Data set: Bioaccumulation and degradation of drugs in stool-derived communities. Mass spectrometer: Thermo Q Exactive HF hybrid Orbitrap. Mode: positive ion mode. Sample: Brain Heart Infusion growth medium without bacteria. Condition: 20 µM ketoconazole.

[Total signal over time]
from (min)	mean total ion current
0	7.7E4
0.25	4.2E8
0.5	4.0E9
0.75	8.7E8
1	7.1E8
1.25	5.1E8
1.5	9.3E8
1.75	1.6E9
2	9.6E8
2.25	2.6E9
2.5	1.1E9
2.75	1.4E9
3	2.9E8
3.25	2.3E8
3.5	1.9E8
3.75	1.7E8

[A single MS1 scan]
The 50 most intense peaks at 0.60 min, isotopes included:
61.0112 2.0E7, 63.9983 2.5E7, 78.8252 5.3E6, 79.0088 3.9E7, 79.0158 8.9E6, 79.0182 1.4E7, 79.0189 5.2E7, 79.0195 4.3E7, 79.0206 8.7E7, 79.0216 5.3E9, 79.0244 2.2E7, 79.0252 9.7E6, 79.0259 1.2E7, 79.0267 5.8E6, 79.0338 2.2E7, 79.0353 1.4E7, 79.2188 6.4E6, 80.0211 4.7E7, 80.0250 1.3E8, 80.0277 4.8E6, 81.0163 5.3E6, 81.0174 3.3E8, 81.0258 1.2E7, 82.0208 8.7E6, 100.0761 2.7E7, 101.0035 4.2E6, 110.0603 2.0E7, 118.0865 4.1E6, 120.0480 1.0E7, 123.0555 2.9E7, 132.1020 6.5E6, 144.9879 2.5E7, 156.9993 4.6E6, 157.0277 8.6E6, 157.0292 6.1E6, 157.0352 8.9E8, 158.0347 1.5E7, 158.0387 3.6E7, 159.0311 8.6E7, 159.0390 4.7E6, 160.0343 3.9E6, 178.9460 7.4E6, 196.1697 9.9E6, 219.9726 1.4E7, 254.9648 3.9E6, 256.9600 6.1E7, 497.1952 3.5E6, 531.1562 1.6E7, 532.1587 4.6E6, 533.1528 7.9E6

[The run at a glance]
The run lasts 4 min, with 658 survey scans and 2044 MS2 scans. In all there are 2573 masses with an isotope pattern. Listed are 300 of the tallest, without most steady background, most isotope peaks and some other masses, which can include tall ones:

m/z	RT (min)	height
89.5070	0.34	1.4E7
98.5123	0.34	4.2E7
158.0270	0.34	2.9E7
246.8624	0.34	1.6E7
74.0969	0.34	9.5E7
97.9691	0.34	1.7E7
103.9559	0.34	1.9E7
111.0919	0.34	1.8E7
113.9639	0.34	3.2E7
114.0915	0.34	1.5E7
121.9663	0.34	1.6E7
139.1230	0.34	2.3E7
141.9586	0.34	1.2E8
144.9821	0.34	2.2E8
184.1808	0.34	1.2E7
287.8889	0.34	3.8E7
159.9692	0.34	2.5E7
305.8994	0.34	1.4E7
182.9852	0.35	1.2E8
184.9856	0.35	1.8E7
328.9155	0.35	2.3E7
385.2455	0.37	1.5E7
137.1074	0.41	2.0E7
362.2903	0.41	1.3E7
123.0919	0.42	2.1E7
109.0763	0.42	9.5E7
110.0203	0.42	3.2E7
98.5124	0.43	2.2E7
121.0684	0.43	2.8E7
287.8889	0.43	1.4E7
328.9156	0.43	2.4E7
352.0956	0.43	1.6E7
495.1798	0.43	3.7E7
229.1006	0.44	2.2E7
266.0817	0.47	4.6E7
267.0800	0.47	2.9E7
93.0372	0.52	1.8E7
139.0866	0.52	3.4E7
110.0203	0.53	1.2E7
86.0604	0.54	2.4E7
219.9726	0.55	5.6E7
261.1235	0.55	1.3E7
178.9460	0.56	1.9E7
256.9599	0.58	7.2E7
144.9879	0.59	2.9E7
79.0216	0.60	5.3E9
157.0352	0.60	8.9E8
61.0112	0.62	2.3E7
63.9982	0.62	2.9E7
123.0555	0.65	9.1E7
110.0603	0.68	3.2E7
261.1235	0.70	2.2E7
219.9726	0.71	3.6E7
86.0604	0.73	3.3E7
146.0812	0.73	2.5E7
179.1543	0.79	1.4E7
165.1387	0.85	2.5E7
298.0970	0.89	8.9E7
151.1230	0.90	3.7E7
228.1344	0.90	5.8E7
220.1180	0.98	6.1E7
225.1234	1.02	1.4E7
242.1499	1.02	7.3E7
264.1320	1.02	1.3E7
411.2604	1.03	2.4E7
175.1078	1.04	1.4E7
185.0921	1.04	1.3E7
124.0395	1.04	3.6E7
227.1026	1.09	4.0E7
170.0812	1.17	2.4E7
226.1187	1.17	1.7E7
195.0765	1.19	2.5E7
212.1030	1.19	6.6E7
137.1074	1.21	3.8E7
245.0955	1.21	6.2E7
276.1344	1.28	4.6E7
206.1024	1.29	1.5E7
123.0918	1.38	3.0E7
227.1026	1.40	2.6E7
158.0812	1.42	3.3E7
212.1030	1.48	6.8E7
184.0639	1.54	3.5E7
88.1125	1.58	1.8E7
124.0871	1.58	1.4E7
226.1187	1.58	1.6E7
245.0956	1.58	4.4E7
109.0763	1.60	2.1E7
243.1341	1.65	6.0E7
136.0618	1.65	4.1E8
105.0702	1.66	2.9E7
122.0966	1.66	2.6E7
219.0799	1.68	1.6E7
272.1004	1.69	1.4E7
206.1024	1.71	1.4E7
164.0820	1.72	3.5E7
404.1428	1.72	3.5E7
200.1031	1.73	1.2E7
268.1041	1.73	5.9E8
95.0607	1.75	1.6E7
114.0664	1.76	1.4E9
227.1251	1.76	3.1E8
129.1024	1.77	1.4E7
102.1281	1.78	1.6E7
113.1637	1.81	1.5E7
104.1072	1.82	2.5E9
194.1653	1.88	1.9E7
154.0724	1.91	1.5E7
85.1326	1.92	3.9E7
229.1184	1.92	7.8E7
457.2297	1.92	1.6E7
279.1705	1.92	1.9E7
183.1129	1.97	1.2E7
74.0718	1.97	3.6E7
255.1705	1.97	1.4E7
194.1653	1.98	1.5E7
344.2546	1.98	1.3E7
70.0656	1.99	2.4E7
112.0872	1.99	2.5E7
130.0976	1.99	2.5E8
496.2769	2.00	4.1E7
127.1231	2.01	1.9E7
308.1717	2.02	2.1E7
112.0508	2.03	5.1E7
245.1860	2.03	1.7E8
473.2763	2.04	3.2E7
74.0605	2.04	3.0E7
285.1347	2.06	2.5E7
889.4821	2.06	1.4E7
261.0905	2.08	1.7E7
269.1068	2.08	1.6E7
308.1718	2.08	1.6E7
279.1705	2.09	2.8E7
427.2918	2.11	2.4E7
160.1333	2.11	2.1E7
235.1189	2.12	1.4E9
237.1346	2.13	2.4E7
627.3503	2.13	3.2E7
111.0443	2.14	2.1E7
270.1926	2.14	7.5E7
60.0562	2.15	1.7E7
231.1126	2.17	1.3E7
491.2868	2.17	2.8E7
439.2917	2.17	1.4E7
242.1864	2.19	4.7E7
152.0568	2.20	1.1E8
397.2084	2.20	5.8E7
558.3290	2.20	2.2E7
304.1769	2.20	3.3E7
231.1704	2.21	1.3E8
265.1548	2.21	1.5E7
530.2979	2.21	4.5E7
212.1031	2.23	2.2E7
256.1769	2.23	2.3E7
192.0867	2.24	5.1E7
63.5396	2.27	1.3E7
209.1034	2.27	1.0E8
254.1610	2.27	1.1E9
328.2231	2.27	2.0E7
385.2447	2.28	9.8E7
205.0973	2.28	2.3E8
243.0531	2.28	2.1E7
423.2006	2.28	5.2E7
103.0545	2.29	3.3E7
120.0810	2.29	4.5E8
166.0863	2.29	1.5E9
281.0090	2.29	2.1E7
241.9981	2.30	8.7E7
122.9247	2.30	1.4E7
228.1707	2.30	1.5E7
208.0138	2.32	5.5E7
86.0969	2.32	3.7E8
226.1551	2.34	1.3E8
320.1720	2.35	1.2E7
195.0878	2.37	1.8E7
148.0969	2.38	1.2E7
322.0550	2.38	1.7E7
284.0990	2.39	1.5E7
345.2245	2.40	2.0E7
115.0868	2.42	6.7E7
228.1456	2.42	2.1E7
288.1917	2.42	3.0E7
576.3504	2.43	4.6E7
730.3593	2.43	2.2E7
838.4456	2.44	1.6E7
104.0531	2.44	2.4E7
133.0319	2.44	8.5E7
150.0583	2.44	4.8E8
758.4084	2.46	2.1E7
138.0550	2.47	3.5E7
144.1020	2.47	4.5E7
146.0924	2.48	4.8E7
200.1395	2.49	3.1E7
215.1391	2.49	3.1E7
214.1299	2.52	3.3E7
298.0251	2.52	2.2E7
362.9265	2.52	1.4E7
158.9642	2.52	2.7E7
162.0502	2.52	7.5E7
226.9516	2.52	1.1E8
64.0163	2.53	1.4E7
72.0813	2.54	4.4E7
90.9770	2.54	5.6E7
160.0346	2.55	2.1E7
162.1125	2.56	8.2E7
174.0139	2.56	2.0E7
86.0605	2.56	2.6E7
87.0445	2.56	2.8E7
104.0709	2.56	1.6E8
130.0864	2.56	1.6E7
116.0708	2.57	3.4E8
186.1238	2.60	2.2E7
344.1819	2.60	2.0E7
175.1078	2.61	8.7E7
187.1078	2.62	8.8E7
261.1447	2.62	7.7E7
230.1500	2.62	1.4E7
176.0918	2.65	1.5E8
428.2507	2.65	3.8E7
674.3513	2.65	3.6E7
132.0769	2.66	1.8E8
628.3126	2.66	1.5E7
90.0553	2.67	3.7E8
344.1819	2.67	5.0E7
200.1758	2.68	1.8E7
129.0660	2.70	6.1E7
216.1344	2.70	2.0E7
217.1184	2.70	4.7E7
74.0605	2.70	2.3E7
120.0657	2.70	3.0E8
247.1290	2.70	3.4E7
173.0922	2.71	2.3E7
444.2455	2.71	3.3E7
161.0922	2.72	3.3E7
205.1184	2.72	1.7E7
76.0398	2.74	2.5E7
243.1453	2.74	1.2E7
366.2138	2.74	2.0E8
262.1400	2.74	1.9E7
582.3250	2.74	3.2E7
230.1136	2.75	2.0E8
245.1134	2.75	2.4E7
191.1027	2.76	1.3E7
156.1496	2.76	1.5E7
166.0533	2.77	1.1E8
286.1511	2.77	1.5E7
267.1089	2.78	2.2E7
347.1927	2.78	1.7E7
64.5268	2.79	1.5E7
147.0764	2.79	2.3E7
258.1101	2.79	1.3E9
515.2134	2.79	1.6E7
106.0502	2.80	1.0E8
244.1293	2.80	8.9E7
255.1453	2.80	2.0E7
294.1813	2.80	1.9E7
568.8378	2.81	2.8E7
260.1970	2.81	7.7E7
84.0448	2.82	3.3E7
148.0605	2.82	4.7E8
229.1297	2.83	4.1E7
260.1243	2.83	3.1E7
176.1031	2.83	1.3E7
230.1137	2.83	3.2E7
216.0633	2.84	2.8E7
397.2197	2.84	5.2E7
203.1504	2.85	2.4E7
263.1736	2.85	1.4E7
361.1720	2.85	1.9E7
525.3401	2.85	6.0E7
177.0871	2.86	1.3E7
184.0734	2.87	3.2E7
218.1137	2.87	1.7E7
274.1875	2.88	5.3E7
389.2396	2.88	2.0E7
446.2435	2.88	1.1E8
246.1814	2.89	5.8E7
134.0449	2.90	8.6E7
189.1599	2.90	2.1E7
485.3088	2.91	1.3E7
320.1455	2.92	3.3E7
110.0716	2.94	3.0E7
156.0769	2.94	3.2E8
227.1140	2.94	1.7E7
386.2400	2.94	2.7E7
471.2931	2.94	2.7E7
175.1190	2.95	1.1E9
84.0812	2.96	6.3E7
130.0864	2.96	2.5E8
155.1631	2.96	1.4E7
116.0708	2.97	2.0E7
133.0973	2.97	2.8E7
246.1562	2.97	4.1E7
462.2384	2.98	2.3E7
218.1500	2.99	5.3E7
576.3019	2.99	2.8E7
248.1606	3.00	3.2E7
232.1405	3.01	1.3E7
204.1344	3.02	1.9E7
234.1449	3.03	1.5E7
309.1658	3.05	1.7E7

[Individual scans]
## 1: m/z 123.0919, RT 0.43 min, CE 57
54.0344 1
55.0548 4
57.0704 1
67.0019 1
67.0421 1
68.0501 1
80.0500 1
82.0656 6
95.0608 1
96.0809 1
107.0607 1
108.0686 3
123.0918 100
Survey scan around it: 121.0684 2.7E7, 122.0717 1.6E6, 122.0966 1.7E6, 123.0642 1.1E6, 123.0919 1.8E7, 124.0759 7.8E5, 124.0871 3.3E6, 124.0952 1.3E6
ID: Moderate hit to 2,3,5-Trimethylpyrazine, Cc1cnc(C)c(C)n1; C7H10N2 as [M+H]+. The formula is firmer than the structure.
Assigned peaks: 54.0344 C3H4N+ (C4H7N lost) | 55.0548 C4H7+ (C3H4N2 lost) | 68.0501 C4H6N+ (C3H5N lost) | 80.0500 C5H6N+ (C2H5N lost) | 82.0656 C5H8N+ (C2H3N lost) | 96.0809 C6H10N+ (HCN lost) | 108.0686 C6H8N2+• | 123.0918 C7H11N2+ precursor

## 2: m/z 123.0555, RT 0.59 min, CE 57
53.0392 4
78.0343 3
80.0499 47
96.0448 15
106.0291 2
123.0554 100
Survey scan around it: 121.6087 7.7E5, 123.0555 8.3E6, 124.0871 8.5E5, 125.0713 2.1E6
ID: [M+H]+, C6H6N2O, NC(=O)c1cccnc1, Nicotinamide [level 2].
Assigned peaks: 53.0392 C4H5+ (C2H2N2O lost) | 78.0343 C5H4N+ (CH3NO lost) | 80.0499 C5H6N+ (HNCO lost) | 96.0448 C5H6NO+ (HCN lost) | 106.0291 C6H4NO+ (NH3 lost) | 123.0554 C6H7N2O+ precursor

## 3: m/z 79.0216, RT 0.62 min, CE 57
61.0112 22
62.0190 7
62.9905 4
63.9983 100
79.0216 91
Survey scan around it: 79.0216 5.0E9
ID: C2H6OS, seen as [M+H]+; assigned to Dimethyl sulfoxide, C[S+](C)[O-]. Estimated probability 0.90.
Ranked candidates for C2H6OS [M+H]+: Dimethyl sulfoxide, C[S+](C)[O-]: 0.90 | something else: 0.10
Assigned peaks: 61.0112 C2H5S+ (H2O lost) | 79.0216 C2H7OS+ precursor

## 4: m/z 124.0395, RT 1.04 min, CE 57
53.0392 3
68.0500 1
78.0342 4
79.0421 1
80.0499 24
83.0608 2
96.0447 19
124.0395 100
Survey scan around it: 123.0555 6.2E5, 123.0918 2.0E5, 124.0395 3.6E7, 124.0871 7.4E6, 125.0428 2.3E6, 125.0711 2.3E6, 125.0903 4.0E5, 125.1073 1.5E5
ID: nicotinic acid, C6H5NO2, [M+H]+, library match (level 2). SMILES O=C(O)c1cccnc1 Alternative with the same formula: Isonicotinic acid (O=C(O)c1ccncc1). Compound class: Organoheterocyclic compounds > Pyridines and derivatives.
Assigned peaks: 53.0392 C4H5+ (C2HNO2 lost) | 68.0500 C4H6N+ (C2O2 lost) | 78.0342 C5H4N+ (CH2O2 lost) | 80.0499 C5H6N+ (CO2 lost) | 96.0447 C5H6NO+ (CO lost) | 124.0395 C6H6NO2+ precursor

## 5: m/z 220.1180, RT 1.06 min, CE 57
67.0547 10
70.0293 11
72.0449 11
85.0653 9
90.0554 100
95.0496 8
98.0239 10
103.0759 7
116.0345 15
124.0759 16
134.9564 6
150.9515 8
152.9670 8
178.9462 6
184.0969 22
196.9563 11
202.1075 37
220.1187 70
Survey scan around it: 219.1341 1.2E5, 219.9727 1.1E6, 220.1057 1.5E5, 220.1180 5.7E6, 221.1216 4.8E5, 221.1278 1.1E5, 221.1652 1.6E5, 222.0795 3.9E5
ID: Level 3: C9H17NO5 | [M+H]+ | pantothenic acid or isomer | CC(C)(CO)C(O)C(=O)NCCC(=O)O.
Assigned peaks: 67.0547 C5H7+ | 70.0293 C3H4NO+ | 72.0449 C3H6NO+ | 85.0653 C5H9O+ | 90.0554 C3H8NO2+ | 95.0496 C6H7O+ | 98.0239 C4H4NO2+ | 103.0759 C5H11O2+ | 116.0345 C4H6NO3+ | 124.0759 C7H10NO+ | 184.0969 C9H14NO3+ (2 H2O lost) | 202.1075 C9H16NO4+ (H2O lost) | 220.1187 C9H18NO5+ precursor

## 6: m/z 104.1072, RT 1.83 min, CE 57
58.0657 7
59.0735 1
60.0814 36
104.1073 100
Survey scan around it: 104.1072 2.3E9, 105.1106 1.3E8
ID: C5H14NO, seen as [M]+; assigned to Choline, C[N+](C)(C)CCO. Estimated probability 0.93. Class: Organonitrogen compounds.
Ranked candidates for C5H14NO [M]+: Choline, C[N+](C)(C)CCO: 0.93 | something else: 0.07
Assigned peaks: 58.0657 C3H8N+ dimethyliminium | 60.0814 C3H10N+ protonated trimethylamine | 104.1073 C5H14NO+ precursor

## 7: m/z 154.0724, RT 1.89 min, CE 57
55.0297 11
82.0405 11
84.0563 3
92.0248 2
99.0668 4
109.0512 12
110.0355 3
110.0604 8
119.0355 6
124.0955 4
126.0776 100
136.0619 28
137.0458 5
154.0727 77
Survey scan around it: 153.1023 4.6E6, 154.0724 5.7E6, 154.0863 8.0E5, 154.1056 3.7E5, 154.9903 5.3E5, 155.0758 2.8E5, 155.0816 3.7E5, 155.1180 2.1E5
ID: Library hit: Nc1ncnc(N)c1NC=O; C5H7N5O; [M+H]+.
Assigned peaks: 55.0297 C2H3N2+ (C3H5N3O lost) | 82.0405 C3H4N3+ (C2H4N2O lost) | 84.0563 C3H6N3+ (C2H2N2O lost) | 92.0248 C4H2N3+ (CH6N2O lost) | 109.0512 C4H5N4+ (CH3NO lost) | 110.0355 C4H4N3O+ (CH4N2 lost) | 119.0355 C5H3N4+ (H2O + NH3 lost) | 136.0619 C5H6N5+ (H2O lost) | 137.0458 C5H5N4O+ (NH3 lost) | 154.0727 C5H8N5O+ precursor

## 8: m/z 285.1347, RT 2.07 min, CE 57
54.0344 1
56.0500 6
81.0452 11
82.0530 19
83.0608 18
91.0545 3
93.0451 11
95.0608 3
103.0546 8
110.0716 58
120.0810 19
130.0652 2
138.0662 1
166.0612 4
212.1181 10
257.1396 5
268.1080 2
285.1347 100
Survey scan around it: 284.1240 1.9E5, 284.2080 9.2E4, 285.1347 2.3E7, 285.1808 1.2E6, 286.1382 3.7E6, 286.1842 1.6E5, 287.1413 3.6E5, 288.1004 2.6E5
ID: [M+H]+ of C15H16N4O2; a weak lead is CYCLO(-HIS-PHE), O=C1NC(Cc2cnc[nH]2)C(=O)NC1Cc1ccccc1 or something close to it. Estimated probability 0.69. Class: Carboxylic acids and derivatives.
Assigned peaks: 56.0500 C3H6N+ | 81.0452 C4H5N2+ | 83.0608 C4H7N2+ | 91.0545 C7H7+ | 93.0451 C5H5N2+ | 95.0608 C5H7N2+ | 103.0546 C8H7+ | 110.0716 C5H8N3+ | 120.0810 C8H10N+ | 166.0612 C7H8N3O2+ | 212.1181 C13H14N3+ (C2H3NO2 lost) | 257.1396 C14H17N4O+ (CO lost) | 285.1347 C15H17N4O2+ precursor

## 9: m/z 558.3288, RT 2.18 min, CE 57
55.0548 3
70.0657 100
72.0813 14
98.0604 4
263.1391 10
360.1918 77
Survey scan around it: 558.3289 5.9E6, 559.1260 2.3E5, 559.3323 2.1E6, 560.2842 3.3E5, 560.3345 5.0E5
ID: Likely CC(C)C(N)C(=O)NC(C(=O)N1CCCC1C(=O)N1CCCC1C(=O)NC(Cc1ccccc1)C(=O)O)C(C)C or a close isomer (C29H43N5O6, [M+H]+). Estimated probability 0.77. Class: Polypeptides.
Assigned peaks: 70.0657 C4H8N+ | 72.0813 C4H10N+ | 98.0604 C5H8NO+ | 263.1391 C14H19N2O3+

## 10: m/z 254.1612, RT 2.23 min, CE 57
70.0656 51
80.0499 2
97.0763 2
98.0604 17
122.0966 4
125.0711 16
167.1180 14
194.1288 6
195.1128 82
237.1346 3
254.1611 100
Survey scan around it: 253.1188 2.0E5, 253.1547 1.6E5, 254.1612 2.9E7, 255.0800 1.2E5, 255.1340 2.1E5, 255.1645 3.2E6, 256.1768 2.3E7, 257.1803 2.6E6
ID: [M+H]+ of C11H19N5O2; a weak lead is Verpacamide A, NC(N)=NCCCC1NC(=O)C2CCCN2C1=O or something close to it. Estimated probability 0.68. Class: Carboxylic acids and derivatives.
Assigned peaks: 70.0656 C4H8N+ | 98.0604 C5H8NO+ | 122.0966 C8H12N+ | 125.0711 C6H9N2O+ | 167.1180 C9H15N2O+ (C2H5N3O lost) | 194.1288 C10H16N3O+ (CH4N2O lost) | 195.1128 C10H15N2O2+ (CH5N3 lost) | 254.1611 C11H20N5O2+ precursor

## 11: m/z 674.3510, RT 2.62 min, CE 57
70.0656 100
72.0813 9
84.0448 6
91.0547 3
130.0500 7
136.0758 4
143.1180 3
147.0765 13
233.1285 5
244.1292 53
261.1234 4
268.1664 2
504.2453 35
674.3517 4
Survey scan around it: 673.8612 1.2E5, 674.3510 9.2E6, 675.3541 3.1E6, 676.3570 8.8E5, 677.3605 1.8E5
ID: [M+H]+ of C32H47N7O9; a weak lead is CC(N)C(=O)NC(C(=O)N1CCCC1C(=O)NC(Cc1ccc(O)cc1)C(=O)N1CCCC1C(=O)NC(CCC(N)=O)C(=O)O)C(C)C or something close to it. Estimated probability 0.55.
Assigned peaks: 70.0656 C4H8N+ | 72.0813 C4H10N+ | 84.0448 C4H6NO+ | 130.0500 C5H8NO3+ | 147.0765 C5H11N2O3+ | 233.1285 C13H17N2O2+ | 244.1292 C10H18N3O4+ | 674.3517 C32H48N7O9+ precursor

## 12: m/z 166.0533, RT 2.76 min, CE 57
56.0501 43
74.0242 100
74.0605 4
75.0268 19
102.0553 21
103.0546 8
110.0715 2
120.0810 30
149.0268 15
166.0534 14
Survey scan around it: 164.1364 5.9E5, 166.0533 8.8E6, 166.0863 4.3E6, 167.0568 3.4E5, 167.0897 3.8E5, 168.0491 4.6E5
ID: Level 2: Methionine sulfoxide | C5H11NO3S | [M+H]+ | CS(=O)CCC(N)C(=O)O. Class: Organic acids and derivatives > Carboxylic acids and derivatives.
Assigned peaks: 56.0501 C3H6N+ | 74.0242 C2H4NO2+ (C3H8OS lost) | 74.0605 C3H8NO+ (C2H4O2S lost) | 102.0553 C4H8NO2+ (CH4OS lost) | 149.0268 C5H9O3S+ (NH3 lost) | 166.0534 C5H12NO3S+ precursor

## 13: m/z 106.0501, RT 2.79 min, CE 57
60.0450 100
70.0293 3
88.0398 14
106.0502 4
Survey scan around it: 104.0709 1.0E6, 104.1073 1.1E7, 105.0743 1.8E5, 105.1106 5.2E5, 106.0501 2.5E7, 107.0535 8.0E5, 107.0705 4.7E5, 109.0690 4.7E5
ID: C3H7NO3, seen as [M+H]+; assigned to SERINE, NC(CO)C(=O)O. Estimated probability 0.92.
Ranked candidates for C3H7NO3 [M+H]+: SERINE, NC(CO)C(=O)O: 0.92 | something else: 0.08
Assigned peaks: 60.0450 C2H6NO+ (CH2O2 lost) | 88.0398 C3H6NO2+ (H2O lost) | 106.0502 C3H8NO3+ precursor

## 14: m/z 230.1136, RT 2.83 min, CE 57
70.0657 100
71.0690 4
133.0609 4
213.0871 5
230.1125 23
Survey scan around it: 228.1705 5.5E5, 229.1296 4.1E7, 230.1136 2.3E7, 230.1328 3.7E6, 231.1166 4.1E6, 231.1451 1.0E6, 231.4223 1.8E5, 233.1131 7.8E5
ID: [M+H]+ of C9H15N3O4; a weak lead is prolylasparagine, NC(=O)CC(NC(=O)C1CCCN1)C(=O)O or something close to it. Estimated probability 0.69.
Assigned peaks: 70.0657 C4H8N+ | 213.0871 C9H13N2O4+ (NH3 lost) | 230.1125 C9H16N3O4+ precursor

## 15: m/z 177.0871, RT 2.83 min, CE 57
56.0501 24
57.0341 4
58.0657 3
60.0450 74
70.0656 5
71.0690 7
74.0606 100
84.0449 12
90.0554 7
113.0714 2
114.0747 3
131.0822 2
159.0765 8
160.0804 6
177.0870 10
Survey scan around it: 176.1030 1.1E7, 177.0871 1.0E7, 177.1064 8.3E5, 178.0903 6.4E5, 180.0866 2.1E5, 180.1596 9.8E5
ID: [M+H]+ of C6H12N2O4; a weak lead is H-ser-ala-oh, CC(NC(=O)C(N)CO)C(=O)O or something close to it. Estimated probability 0.60. Class: Carboxylic acids and derivatives.
Assigned peaks: 56.0501 C3H6N+ | 60.0450 C2H6NO+ | 70.0656 C4H8N+ | 74.0606 C3H8NO+ | 84.0449 C4H6NO+ (C2H7NO3 lost) | 90.0554 C3H8NO2+ (C3H5NO2 lost) | 159.0765 C6H11N2O3+ (H2O lost) | 177.0870 C6H13N2O4+ precursor

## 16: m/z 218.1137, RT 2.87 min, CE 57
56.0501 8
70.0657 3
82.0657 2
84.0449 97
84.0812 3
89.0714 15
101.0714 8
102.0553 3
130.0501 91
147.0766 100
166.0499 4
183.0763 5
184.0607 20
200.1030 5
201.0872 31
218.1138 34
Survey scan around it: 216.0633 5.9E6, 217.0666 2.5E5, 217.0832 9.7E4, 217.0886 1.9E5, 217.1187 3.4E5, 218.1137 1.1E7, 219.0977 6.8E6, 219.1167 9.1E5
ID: [M+H]+ of C8H15N3O4; a weak lead is Alanyl-l-glutamine, CC(N)C(=O)NC(CCC(N)=O)C(=O)O or something close to it. Estimated probability 0.66. Class: Carboxylic acids and derivatives.
Assigned peaks: 56.0501 C3H6N+ | 84.0449 C4H6NO+ | 89.0714 C3H9N2O+ | 101.0714 C4H9N2O+ | 130.0501 C5H8NO3+ (C3H8N2O lost) | 147.0766 C5H11N2O3+ (C3H5NO lost) | 183.0763 C8H11N2O3+ (H2O + NH3 lost) | 200.1030 C8H14N3O3+ (H2O lost) | 201.0872 C8H13N2O4+ (NH3 lost) | 218.1138 C8H16N3O4+ precursor

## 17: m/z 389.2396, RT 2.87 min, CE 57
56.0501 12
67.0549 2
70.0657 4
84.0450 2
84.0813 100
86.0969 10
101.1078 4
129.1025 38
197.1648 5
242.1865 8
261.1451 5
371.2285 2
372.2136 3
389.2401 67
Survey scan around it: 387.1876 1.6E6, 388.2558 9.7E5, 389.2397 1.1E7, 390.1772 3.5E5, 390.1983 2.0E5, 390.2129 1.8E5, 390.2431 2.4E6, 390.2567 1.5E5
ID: [M+H]+ of C17H32N4O6; a weak lead is Lys-Ile-Glu, CCC(C)C(NC(=O)C(N)CCCCN)C(=O)NC(CCC(=O)O)C(=O)O or something close to it. Estimated probability 0.51. Class: Polypeptides.
Ranked candidates for C17H32N4O6 [M+H]+: Lys-Ile-Glu, CCC(C)C(NC(=O)C(N)CCCCN)C(=O)NC(CCC(=O)O)C(=O)O: 0.30 | Lys-Leu-Glu, CC(C)CC(NC(=O)C(N)CCCCN)C(=O)NC(CCC(=O)O)C(=O)O: 0.11 | something else: 0.59
Assigned peaks: 56.0501 C3H6N+ | 84.0813 C5H10N+ | 86.0969 C5H12N+ | 129.1025 C6H13N2O+ | 197.1648 C11H21N2O+ | 242.1865 C12H24N3O2+ | 261.1451 C11H21N2O5+ | 389.2401 C17H33N4O6+ precursor

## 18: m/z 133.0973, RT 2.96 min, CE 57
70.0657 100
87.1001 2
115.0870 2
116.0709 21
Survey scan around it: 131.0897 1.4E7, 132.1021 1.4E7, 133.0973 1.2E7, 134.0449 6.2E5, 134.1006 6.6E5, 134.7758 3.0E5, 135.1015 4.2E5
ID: [M+H]+ of C5H12N2O2, probably Ornithine, NCCCC(N)C(=O)O. Estimated probability 0.83. Class: Carboxylic acids and derivatives.
Ranked candidates for C5H12N2O2 [M+H]+: Ornithine, NCCCC(N)C(=O)O: 0.83 | something else: 0.17
Assigned peaks: 70.0657 C4H8N+ (CH5NO2 lost) | 116.0709 C5H10NO2+ (NH3 lost)

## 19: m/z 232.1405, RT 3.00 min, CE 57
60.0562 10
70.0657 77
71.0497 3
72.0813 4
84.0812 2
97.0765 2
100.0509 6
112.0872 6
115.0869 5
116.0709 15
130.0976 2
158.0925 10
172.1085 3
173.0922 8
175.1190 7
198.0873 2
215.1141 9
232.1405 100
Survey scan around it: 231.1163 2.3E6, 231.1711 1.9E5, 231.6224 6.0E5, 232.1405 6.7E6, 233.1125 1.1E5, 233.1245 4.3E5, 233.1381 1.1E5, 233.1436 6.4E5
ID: [M+H]+ of C8H17N5O3; a weak lead is Gly-Arg, N=C(N)NCCCC(NC(=O)CN)C(=O)O or something close to it. Estimated probability 0.66. Class: Carboxylic acids and derivatives.
Assigned peaks: 70.0657 C4H8N+ | 71.0497 C4H7O+ | 72.0813 C4H10N+ | 100.0509 C3H6N3O+ | 112.0872 C5H10N3+ | 115.0869 C5H11N2O+ | 116.0709 C5H10NO2+ | 158.0925 C6H12N3O2+ (C2H6N2O lost) | 172.1085 C7H14N3O2+ (CH4N2O lost) | 173.0922 C7H13N2O3+ (CH5N3 lost) | 175.1190 C6H15N4O2+ (C2H3NO lost) | 215.1141 C8H15N4O3+ (NH3 lost) | 232.1405 C8H18N5O3+ precursor

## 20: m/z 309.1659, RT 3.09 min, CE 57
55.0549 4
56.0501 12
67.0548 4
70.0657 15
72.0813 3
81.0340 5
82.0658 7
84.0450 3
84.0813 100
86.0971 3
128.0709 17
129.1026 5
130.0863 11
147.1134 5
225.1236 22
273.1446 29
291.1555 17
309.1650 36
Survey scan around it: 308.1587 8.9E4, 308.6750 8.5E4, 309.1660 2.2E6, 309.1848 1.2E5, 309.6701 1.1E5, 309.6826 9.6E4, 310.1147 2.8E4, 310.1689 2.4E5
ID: [M+H]+ of C12H24N2O7. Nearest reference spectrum fructosyl-lysine, NC(CCCCNCC(=O)C(O)C(O)C(O)CO)C(=O)O; the fit is partial, so an isomer is as likely.
Assigned peaks: 55.0549 C4H7+ | 56.0501 C3H6N+ | 67.0548 C5H7+ | 70.0657 C4H8N+ | 81.0340 C5H5O+ | 82.0658 C5H8N+ | 84.0813 C5H10N+ | 128.0709 C6H10NO2+ | 130.0863 C6H12NO2+ | 147.1134 C6H15N2O2+ | 225.1236 C11H17N2O3+ | 273.1446 C12H21N2O5+ (2 H2O lost) | 291.1555 C12H23N2O6+ (H2O lost) | 309.1650 C12H25N2O7+ precursor

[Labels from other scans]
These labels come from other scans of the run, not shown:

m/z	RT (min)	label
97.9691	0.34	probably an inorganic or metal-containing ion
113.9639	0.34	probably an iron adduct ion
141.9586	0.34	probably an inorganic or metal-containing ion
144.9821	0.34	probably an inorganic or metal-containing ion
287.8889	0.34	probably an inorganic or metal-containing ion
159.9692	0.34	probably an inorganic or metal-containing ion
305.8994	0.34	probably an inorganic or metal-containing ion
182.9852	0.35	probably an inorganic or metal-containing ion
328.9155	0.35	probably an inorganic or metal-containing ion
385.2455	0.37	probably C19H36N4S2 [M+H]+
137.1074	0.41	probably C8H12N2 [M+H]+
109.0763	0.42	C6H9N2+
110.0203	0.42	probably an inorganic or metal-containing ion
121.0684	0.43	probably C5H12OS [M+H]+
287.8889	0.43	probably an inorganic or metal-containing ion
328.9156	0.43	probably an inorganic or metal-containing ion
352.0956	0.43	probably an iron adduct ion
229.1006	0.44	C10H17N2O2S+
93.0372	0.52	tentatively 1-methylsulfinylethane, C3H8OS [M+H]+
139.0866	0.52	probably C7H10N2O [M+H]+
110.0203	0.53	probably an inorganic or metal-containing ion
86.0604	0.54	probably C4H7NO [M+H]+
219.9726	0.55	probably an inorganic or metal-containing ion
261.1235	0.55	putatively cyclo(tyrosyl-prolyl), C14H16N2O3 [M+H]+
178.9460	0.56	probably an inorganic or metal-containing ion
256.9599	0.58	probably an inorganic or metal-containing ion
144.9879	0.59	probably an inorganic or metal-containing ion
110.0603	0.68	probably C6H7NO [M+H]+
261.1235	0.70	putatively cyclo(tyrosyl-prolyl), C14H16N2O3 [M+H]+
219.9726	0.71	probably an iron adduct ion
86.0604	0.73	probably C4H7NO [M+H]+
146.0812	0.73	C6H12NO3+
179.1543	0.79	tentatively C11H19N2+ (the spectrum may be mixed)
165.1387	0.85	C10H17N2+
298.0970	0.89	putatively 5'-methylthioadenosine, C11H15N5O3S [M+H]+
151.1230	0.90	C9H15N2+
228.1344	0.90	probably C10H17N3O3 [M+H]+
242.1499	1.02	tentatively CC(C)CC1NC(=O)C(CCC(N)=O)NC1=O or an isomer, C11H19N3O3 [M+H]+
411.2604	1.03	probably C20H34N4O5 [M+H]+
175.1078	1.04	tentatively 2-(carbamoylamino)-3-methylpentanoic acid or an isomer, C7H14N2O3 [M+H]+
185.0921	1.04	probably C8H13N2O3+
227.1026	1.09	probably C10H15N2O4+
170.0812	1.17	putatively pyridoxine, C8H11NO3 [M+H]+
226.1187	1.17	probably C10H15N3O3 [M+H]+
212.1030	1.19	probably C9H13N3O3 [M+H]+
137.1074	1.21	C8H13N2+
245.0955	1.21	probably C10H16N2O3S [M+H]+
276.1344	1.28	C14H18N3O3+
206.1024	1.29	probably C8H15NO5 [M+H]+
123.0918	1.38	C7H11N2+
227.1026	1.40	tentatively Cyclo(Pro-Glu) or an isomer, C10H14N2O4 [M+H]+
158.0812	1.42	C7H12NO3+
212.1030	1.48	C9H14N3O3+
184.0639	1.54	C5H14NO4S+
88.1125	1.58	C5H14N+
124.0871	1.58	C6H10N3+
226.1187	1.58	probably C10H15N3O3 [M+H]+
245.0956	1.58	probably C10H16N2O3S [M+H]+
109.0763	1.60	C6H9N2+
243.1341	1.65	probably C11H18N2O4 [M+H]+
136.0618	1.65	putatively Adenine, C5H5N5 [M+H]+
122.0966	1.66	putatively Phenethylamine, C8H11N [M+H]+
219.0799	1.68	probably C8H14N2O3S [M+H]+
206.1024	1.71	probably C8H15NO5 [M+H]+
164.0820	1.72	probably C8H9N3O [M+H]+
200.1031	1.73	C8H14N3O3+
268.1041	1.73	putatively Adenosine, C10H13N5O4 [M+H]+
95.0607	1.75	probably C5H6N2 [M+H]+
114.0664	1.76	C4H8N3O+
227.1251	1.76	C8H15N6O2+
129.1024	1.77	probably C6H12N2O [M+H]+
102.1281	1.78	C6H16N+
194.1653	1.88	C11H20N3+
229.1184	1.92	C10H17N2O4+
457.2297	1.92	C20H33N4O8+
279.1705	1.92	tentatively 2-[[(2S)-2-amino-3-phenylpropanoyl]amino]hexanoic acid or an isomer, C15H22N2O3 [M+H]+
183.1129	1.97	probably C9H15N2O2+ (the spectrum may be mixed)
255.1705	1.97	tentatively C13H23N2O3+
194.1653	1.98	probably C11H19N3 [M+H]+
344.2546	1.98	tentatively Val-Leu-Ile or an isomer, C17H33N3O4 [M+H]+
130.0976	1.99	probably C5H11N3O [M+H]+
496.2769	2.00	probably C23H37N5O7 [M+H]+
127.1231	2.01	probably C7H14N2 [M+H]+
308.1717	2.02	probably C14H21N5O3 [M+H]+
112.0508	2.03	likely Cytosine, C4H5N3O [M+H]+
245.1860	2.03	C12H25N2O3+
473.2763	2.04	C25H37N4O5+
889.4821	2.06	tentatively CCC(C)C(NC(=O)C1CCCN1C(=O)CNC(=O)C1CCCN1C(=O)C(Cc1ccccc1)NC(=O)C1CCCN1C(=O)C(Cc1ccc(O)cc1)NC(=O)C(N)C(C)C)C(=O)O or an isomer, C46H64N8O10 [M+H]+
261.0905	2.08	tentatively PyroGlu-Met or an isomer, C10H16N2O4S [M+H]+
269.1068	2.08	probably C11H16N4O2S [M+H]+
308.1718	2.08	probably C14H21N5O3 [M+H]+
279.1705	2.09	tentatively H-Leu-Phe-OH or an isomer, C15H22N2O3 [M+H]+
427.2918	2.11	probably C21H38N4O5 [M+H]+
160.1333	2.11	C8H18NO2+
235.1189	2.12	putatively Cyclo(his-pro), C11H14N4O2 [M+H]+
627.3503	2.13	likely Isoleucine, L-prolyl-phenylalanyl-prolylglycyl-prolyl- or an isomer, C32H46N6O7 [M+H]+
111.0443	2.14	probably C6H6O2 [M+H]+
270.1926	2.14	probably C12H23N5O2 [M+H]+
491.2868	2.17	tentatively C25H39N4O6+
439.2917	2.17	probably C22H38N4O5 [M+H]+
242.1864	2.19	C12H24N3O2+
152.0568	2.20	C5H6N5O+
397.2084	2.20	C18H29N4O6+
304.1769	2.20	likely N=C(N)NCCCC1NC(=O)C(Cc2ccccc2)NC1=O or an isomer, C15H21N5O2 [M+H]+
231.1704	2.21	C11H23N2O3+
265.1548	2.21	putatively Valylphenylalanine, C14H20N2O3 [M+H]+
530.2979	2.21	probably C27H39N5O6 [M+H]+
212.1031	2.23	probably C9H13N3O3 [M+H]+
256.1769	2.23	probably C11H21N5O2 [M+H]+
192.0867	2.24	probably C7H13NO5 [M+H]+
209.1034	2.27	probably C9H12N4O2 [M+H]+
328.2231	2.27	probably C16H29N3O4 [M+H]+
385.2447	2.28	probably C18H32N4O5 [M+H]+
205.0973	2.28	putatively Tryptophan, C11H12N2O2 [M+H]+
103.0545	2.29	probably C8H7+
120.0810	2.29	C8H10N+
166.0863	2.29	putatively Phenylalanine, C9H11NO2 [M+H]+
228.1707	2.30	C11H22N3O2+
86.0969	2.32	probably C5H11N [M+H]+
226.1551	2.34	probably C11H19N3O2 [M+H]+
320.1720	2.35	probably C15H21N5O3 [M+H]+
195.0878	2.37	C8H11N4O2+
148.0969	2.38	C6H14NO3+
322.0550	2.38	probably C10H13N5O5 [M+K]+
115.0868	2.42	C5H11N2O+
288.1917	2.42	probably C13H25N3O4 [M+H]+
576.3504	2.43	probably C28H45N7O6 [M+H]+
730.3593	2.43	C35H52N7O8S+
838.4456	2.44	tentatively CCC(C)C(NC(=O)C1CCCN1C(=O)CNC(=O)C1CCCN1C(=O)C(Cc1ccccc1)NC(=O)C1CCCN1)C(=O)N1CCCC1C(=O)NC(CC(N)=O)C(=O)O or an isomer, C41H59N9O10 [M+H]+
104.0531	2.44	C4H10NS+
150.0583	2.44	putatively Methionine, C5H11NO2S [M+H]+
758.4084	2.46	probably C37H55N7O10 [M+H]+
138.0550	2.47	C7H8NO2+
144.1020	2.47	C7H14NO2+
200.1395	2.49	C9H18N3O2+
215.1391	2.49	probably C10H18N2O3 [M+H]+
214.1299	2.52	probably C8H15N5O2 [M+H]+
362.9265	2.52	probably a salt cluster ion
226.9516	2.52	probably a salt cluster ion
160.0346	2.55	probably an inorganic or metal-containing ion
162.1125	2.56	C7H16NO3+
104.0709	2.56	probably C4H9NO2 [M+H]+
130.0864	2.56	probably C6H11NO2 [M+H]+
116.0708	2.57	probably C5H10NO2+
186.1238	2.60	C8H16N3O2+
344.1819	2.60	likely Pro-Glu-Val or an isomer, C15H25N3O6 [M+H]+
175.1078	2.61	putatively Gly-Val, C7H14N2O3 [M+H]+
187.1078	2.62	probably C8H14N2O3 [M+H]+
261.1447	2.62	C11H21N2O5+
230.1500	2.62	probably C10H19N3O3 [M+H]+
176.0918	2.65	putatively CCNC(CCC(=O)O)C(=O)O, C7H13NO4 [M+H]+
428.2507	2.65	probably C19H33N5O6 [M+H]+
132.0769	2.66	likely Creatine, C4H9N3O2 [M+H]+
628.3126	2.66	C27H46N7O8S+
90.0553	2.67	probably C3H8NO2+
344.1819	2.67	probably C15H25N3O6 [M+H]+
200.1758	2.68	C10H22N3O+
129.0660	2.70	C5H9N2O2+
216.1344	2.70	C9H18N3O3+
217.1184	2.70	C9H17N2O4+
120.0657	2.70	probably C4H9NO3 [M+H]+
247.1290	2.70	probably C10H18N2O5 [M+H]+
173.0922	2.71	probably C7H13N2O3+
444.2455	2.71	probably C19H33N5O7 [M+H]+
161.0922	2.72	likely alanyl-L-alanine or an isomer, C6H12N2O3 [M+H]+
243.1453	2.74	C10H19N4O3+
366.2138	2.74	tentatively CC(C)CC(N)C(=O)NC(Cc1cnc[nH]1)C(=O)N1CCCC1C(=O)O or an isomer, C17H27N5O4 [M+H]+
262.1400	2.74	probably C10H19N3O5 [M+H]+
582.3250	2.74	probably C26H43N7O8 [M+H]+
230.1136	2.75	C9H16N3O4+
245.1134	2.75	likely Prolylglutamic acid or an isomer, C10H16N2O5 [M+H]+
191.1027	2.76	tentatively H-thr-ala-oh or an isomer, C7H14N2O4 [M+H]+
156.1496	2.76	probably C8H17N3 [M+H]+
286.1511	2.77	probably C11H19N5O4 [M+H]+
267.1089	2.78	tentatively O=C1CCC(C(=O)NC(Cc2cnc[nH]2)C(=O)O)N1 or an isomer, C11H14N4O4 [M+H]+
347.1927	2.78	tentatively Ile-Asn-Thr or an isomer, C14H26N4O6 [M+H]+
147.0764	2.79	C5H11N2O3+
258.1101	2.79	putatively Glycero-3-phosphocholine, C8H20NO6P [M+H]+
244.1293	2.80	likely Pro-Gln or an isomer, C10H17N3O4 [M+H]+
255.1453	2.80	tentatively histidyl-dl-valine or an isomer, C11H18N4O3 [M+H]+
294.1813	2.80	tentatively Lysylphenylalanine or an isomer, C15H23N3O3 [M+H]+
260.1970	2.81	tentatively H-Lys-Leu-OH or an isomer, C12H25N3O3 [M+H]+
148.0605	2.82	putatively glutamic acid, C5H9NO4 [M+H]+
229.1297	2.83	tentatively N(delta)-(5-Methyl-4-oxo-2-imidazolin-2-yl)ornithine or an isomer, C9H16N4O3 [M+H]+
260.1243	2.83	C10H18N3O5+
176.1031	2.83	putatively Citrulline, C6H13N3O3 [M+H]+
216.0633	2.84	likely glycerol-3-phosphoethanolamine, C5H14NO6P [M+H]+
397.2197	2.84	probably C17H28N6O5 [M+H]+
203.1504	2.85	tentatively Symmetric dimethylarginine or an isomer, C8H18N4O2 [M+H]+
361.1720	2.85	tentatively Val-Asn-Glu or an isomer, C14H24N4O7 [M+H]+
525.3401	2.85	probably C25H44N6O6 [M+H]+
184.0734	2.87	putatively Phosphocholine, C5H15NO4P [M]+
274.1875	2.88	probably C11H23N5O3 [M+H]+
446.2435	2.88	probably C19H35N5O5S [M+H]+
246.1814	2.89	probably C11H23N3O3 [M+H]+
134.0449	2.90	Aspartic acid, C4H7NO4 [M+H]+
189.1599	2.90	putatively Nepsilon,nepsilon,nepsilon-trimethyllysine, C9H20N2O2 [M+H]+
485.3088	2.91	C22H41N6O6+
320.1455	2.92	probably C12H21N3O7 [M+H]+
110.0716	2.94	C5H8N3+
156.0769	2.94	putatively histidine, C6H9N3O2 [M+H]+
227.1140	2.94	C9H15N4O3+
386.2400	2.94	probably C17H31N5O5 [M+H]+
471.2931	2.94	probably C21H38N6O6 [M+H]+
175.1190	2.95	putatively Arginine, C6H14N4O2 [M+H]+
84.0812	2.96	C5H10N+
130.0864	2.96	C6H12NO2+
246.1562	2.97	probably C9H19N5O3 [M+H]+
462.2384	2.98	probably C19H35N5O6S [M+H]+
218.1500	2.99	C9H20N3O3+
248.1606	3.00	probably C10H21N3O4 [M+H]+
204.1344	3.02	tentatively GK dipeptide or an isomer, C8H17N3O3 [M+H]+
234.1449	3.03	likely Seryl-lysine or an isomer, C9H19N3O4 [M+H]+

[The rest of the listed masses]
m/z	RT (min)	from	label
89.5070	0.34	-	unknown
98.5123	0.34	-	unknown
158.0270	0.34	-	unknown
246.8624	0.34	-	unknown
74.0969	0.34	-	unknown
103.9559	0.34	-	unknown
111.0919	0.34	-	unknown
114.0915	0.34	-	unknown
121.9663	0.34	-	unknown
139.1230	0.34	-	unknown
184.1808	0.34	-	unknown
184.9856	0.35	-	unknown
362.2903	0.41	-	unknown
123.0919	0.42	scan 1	tentatively 2,3,5-Trimethylpyrazine or an isomer, C7H10N2 [M+H]+
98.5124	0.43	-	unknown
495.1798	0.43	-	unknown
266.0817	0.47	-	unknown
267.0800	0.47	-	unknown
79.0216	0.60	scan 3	Dimethyl sulfoxide, C2H6OS [M+H]+, usually a lab contaminant
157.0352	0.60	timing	probably [2M+H]+ of the molecule that gives 79.0216 (Dimethyl sulfoxide), usually a lab contaminant
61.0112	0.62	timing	probably [M+H-H2O]+ of the molecule that gives 79.0216 (Dimethyl sulfoxide), usually a lab contaminant
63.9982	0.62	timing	probably an in-source fragment of the molecule that gives 79.0216 (Dimethyl sulfoxide), usually a lab contaminant
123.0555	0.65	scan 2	putatively Nicotinamide, C6H6N2O [M+H]+
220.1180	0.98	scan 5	tentatively pantothenic acid or an isomer, C9H17NO5 [M+H]+
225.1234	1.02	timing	probably [M+H-NH3]+ of the molecule that gives 242.1499 (tentatively CC(C)CC1NC(=O)C(CCC(N)=O)NC1=O or an isomer)
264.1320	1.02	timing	probably [M+Na]+ of the molecule that gives 242.1499 (tentatively CC(C)CC1NC(=O)C(CCC(N)=O)NC1=O or an isomer)
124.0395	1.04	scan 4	putatively nicotinic acid or an isomer, C6H5NO2 [M+H]+
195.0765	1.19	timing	probably [M+H-NH3]+ of the molecule that gives 212.1030 (C9H13N3O3)
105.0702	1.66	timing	probably [M+H-NH3]+ of the molecule that gives 122.0966 (putatively Phenethylamine)
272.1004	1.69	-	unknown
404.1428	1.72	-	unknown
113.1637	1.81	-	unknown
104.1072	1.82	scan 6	Choline, C5H14NO [M]+
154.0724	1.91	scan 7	putatively Nc1ncnc(N)c1NC=O, C5H7N5O [M+H]+
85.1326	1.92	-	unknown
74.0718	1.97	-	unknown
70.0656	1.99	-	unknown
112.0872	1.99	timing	probably [M+H-H2O]+ of the molecule that gives 130.0976 (C5H11N3O)
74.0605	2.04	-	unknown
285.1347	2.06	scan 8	tentatively CYCLO(-HIS-PHE) or an isomer, C15H16N4O2 [M+H]+
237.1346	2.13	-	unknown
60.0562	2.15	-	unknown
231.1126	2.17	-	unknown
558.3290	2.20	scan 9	likely CC(C)C(N)C(=O)NC(C(=O)N1CCCC1C(=O)N1CCCC1C(=O)NC(Cc1ccccc1)C(=O)O)C(C)C or an isomer, C29H43N5O6 [M+H]+
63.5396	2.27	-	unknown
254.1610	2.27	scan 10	tentatively Verpacamide A or an isomer, C11H19N5O2 [M+H]+
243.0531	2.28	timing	probably [M+K]+ of the molecule that gives 205.0973 (putatively Tryptophan)
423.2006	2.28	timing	probably [M+K]+ of the molecule that gives 385.2447 (C18H32N4O5)
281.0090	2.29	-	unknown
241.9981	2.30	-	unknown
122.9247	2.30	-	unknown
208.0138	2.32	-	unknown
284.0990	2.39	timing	probably [M+H]+ of the molecule that gives 322.0550 (C10H13N5O5)
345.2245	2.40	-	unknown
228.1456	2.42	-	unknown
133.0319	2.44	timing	probably [M+H-NH3]+ of the molecule that gives 150.0583 (putatively Methionine)
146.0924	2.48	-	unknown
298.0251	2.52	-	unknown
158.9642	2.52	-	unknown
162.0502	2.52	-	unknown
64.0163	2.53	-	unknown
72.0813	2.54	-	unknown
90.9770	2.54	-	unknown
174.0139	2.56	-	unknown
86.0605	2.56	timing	probably [M+H-H2O]+ of the molecule that gives 104.0709 (C4H9NO2)
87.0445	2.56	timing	probably [M+H-NH3]+ of the molecule that gives 104.0709 (C4H9NO2)
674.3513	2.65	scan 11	tentatively CC(N)C(=O)NC(C(=O)N1CCCC1C(=O)NC(Cc1ccc(O)cc1)C(=O)N1CCCC1C(=O)NC(CCC(N)=O)C(=O)O)C(C)C or an isomer, C32H47N7O9 [M+H]+
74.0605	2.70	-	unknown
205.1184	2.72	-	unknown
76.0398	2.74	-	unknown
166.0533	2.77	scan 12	putatively Methionine sulfoxide, C5H11NO3S [M+H]+
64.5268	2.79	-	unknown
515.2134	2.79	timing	probably [2M+H]+ of the molecule that gives 258.1101 (putatively Glycero-3-phosphocholine)
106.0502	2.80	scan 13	SERINE, C3H7NO3 [M+H]+
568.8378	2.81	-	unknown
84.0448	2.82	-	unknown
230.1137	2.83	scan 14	tentatively prolylasparagine or an isomer, C9H15N3O4 [M+H]+
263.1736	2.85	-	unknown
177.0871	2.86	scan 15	tentatively H-ser-ala-oh or an isomer, C6H12N2O4 [M+H]+
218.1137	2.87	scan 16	tentatively Alanyl-l-glutamine or an isomer, C8H15N3O4 [M+H]+
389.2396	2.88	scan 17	tentatively Lys-Ile-Glu or an isomer, C17H32N4O6 [M+H]+
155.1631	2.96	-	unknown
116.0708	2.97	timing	probably [M+H-NH3]+ of the molecule that gives 133.0973 (likely Ornithine)
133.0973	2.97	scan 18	likely Ornithine, C5H12N2O2 [M+H]+
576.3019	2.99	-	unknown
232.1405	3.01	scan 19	tentatively Gly-Arg or an isomer, C8H17N5O3 [M+H]+
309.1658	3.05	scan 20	tentatively fructosyl-lysine or an isomer, C12H24N2O7 [M+H]+

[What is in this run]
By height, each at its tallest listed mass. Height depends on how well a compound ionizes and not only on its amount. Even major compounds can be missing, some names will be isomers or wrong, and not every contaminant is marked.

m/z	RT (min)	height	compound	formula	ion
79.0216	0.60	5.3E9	Dimethyl sulfoxide, usually a lab contaminant	C2H6OS	[M+H]+
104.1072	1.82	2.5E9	Choline	C5H14NO	[M]+
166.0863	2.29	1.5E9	putatively Phenylalanine	C9H11NO2	[M+H]+
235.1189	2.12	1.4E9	putatively Cyclo(his-pro)	C11H14N4O2	[M+H]+
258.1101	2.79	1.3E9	putatively Glycero-3-phosphocholine	C8H20NO6P	[M+H]+
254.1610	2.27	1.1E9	tentatively Verpacamide A or an isomer	C11H19N5O2	[M+H]+
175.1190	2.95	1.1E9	putatively Arginine	C6H14N4O2	[M+H]+
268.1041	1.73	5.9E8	putatively Adenosine	C10H13N5O4	[M+H]+
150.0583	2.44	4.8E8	putatively Methionine	C5H11NO2S	[M+H]+
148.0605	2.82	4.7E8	putatively glutamic acid	C5H9NO4	[M+H]+
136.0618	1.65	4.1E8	putatively Adenine	C5H5N5	[M+H]+
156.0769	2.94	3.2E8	putatively histidine	C6H9N3O2	[M+H]+
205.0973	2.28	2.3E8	putatively Tryptophan	C11H12N2O2	[M+H]+
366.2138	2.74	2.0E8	tentatively CC(C)CC(N)C(=O)NC(Cc1cnc[nH]1)C(=O)N1CCCC1C(=O)O or an isomer	C17H27N5O4	[M+H]+
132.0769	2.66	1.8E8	likely Creatine	C4H9N3O2	[M+H]+
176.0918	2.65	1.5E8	putatively CCNC(CCC(=O)O)C(=O)O	C7H13NO4	[M+H]+
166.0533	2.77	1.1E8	putatively Methionine sulfoxide	C5H11NO3S	[M+H]+
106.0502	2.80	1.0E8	SERINE	C3H7NO3	[M+H]+
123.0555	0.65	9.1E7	putatively Nicotinamide	C6H6N2O	[M+H]+
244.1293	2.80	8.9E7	likely Pro-Gln or an isomer	C10H17N3O4	[M+H]+
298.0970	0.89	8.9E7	putatively 5'-methylthioadenosine	C11H15N5O3S	[M+H]+
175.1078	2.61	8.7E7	putatively Gly-Val	C7H14N2O3	[M+H]+
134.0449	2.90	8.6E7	Aspartic acid	C4H7NO4	[M+H]+
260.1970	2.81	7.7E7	tentatively H-Lys-Leu-OH or an isomer	C12H25N3O3	[M+H]+
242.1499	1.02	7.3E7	tentatively CC(C)CC1NC(=O)C(CCC(N)=O)NC1=O or an isomer	C11H19N3O3	[M+H]+
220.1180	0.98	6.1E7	tentatively pantothenic acid or an isomer	C9H17NO5	[M+H]+
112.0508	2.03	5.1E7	likely Cytosine	C4H5N3O	[M+H]+
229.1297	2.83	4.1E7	tentatively N(delta)-(5-Methyl-4-oxo-2-imidazolin-2-yl)ornithine or an isomer	C9H16N4O3	[M+H]+
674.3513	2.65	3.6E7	tentatively CC(N)C(=O)NC(C(=O)N1CCCC1C(=O)NC(Cc1ccc(O)cc1)C(=O)N1CCCC1C(=O)NC(CCC(N)=O)C(=O)O)C(C)C or an isomer	C32H47N7O9	[M+H]+
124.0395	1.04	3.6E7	putatively nicotinic acid or an isomer	C6H5NO2	[M+H]+
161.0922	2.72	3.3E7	likely alanyl-L-alanine or an isomer	C6H12N2O3	[M+H]+
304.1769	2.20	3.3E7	likely N=C(N)NCCCC1NC(=O)C(Cc2ccccc2)NC1=O or an isomer	C15H21N5O2	[M+H]+
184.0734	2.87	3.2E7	putatively Phosphocholine	C5H15NO4P	[M]+
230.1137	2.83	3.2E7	tentatively prolylasparagine or an isomer	C9H15N3O4	[M+H]+
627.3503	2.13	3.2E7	likely Isoleucine, L-prolyl-phenylalanyl-prolylglycyl-prolyl- or an isomer	C32H46N6O7	[M+H]+
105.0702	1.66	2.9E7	putatively Phenethylamine	C8H11N	probably [M+H-NH3]+
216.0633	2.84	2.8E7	likely glycerol-3-phosphoethanolamine	C5H14NO6P	[M+H]+
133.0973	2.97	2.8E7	likely Ornithine	C5H12N2O2	[M+H]+
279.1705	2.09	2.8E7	tentatively H-Leu-Phe-OH or an isomer	C15H22N2O3	[M+H]+
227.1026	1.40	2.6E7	tentatively Cyclo(Pro-Glu) or an isomer	C10H14N2O4	[M+H]+
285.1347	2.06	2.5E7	tentatively CYCLO(-HIS-PHE) or an isomer	C15H16N4O2	[M+H]+
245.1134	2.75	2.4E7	likely Prolylglutamic acid or an isomer	C10H16N2O5	[M+H]+
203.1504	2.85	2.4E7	tentatively Symmetric dimethylarginine or an isomer	C8H18N4O2	[M+H]+
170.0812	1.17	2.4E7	putatively pyridoxine	C8H11NO3	[M+H]+
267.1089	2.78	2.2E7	tentatively O=C1CCC(C(=O)NC(Cc2cnc[nH]2)C(=O)O)N1 or an isomer	C11H14N4O4	[M+H]+
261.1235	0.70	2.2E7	putatively cyclo(tyrosyl-prolyl)	C14H16N2O3	[M+H]+
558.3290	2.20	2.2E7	likely CC(C)C(N)C(=O)NC(C(=O)N1CCCC1C(=O)N1CCCC1C(=O)NC(Cc1ccccc1)C(=O)O)C(C)C or an isomer	C29H43N5O6	[M+H]+
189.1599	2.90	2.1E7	putatively Nepsilon,nepsilon,nepsilon-trimethyllysine	C9H20N2O2	[M+H]+
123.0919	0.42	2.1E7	tentatively 2,3,5-Trimethylpyrazine or an isomer	C7H10N2	[M+H]+
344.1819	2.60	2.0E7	likely Pro-Glu-Val or an isomer	C15H25N3O6	[M+H]+
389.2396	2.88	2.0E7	tentatively Lys-Ile-Glu or an isomer	C17H32N4O6	[M+H]+
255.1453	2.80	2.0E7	tentatively histidyl-dl-valine or an isomer	C11H18N4O3	[M+H]+
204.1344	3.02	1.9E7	tentatively GK dipeptide or an isomer	C8H17N3O3	[M+H]+
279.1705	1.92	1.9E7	tentatively 2-[[(2S)-2-amino-3-phenylpropanoyl]amino]hexanoic acid or an isomer	C15H22N2O3	[M+H]+
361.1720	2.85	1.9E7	tentatively Val-Asn-Glu or an isomer	C14H24N4O7	[M+H]+
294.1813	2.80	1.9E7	tentatively Lysylphenylalanine or an isomer	C15H23N3O3	[M+H]+
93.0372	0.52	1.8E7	tentatively 1-methylsulfinylethane	C3H8OS	[M+H]+
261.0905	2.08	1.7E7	tentatively PyroGlu-Met or an isomer	C10H16N2O4S	[M+H]+
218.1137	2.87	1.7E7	tentatively Alanyl-l-glutamine or an isomer	C8H15N3O4	[M+H]+
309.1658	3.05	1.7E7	tentatively fructosyl-lysine or an isomer	C12H24N2O7	[M+H]+
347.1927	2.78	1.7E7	tentatively Ile-Asn-Thr or an isomer	C14H26N4O6	[M+H]+
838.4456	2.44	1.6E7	tentatively CCC(C)C(NC(=O)C1CCCN1C(=O)CNC(=O)C1CCCN1C(=O)C(Cc1ccccc1)NC(=O)C1CCCN1)C(=O)N1CCCC1C(=O)NC(CC(N)=O)C(=O)O or an isomer	C41H59N9O10	[M+H]+
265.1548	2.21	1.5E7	putatively Valylphenylalanine	C14H20N2O3	[M+H]+
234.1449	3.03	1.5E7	likely Seryl-lysine or an isomer	C9H19N3O4	[M+H]+
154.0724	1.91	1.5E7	putatively Nc1ncnc(N)c1NC=O	C5H7N5O	[M+H]+
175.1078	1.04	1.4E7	tentatively 2-(carbamoylamino)-3-methylpentanoic acid or an isomer	C7H14N2O3	[M+H]+
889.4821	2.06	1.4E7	tentatively CCC(C)C(NC(=O)C1CCCN1C(=O)CNC(=O)C1CCCN1C(=O)C(Cc1ccccc1)NC(=O)C1CCCN1C(=O)C(Cc1ccc(O)cc1)NC(=O)C(N)C(C)C)C(=O)O or an isomer	C46H64N8O10	[M+H]+
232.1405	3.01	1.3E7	tentatively Gly-Arg or an isomer	C8H17N5O3	[M+H]+
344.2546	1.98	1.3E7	tentatively Val-Leu-Ile or an isomer	C17H33N3O4	[M+H]+
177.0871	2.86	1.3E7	tentatively H-ser-ala-oh or an isomer	C6H12N2O4	[M+H]+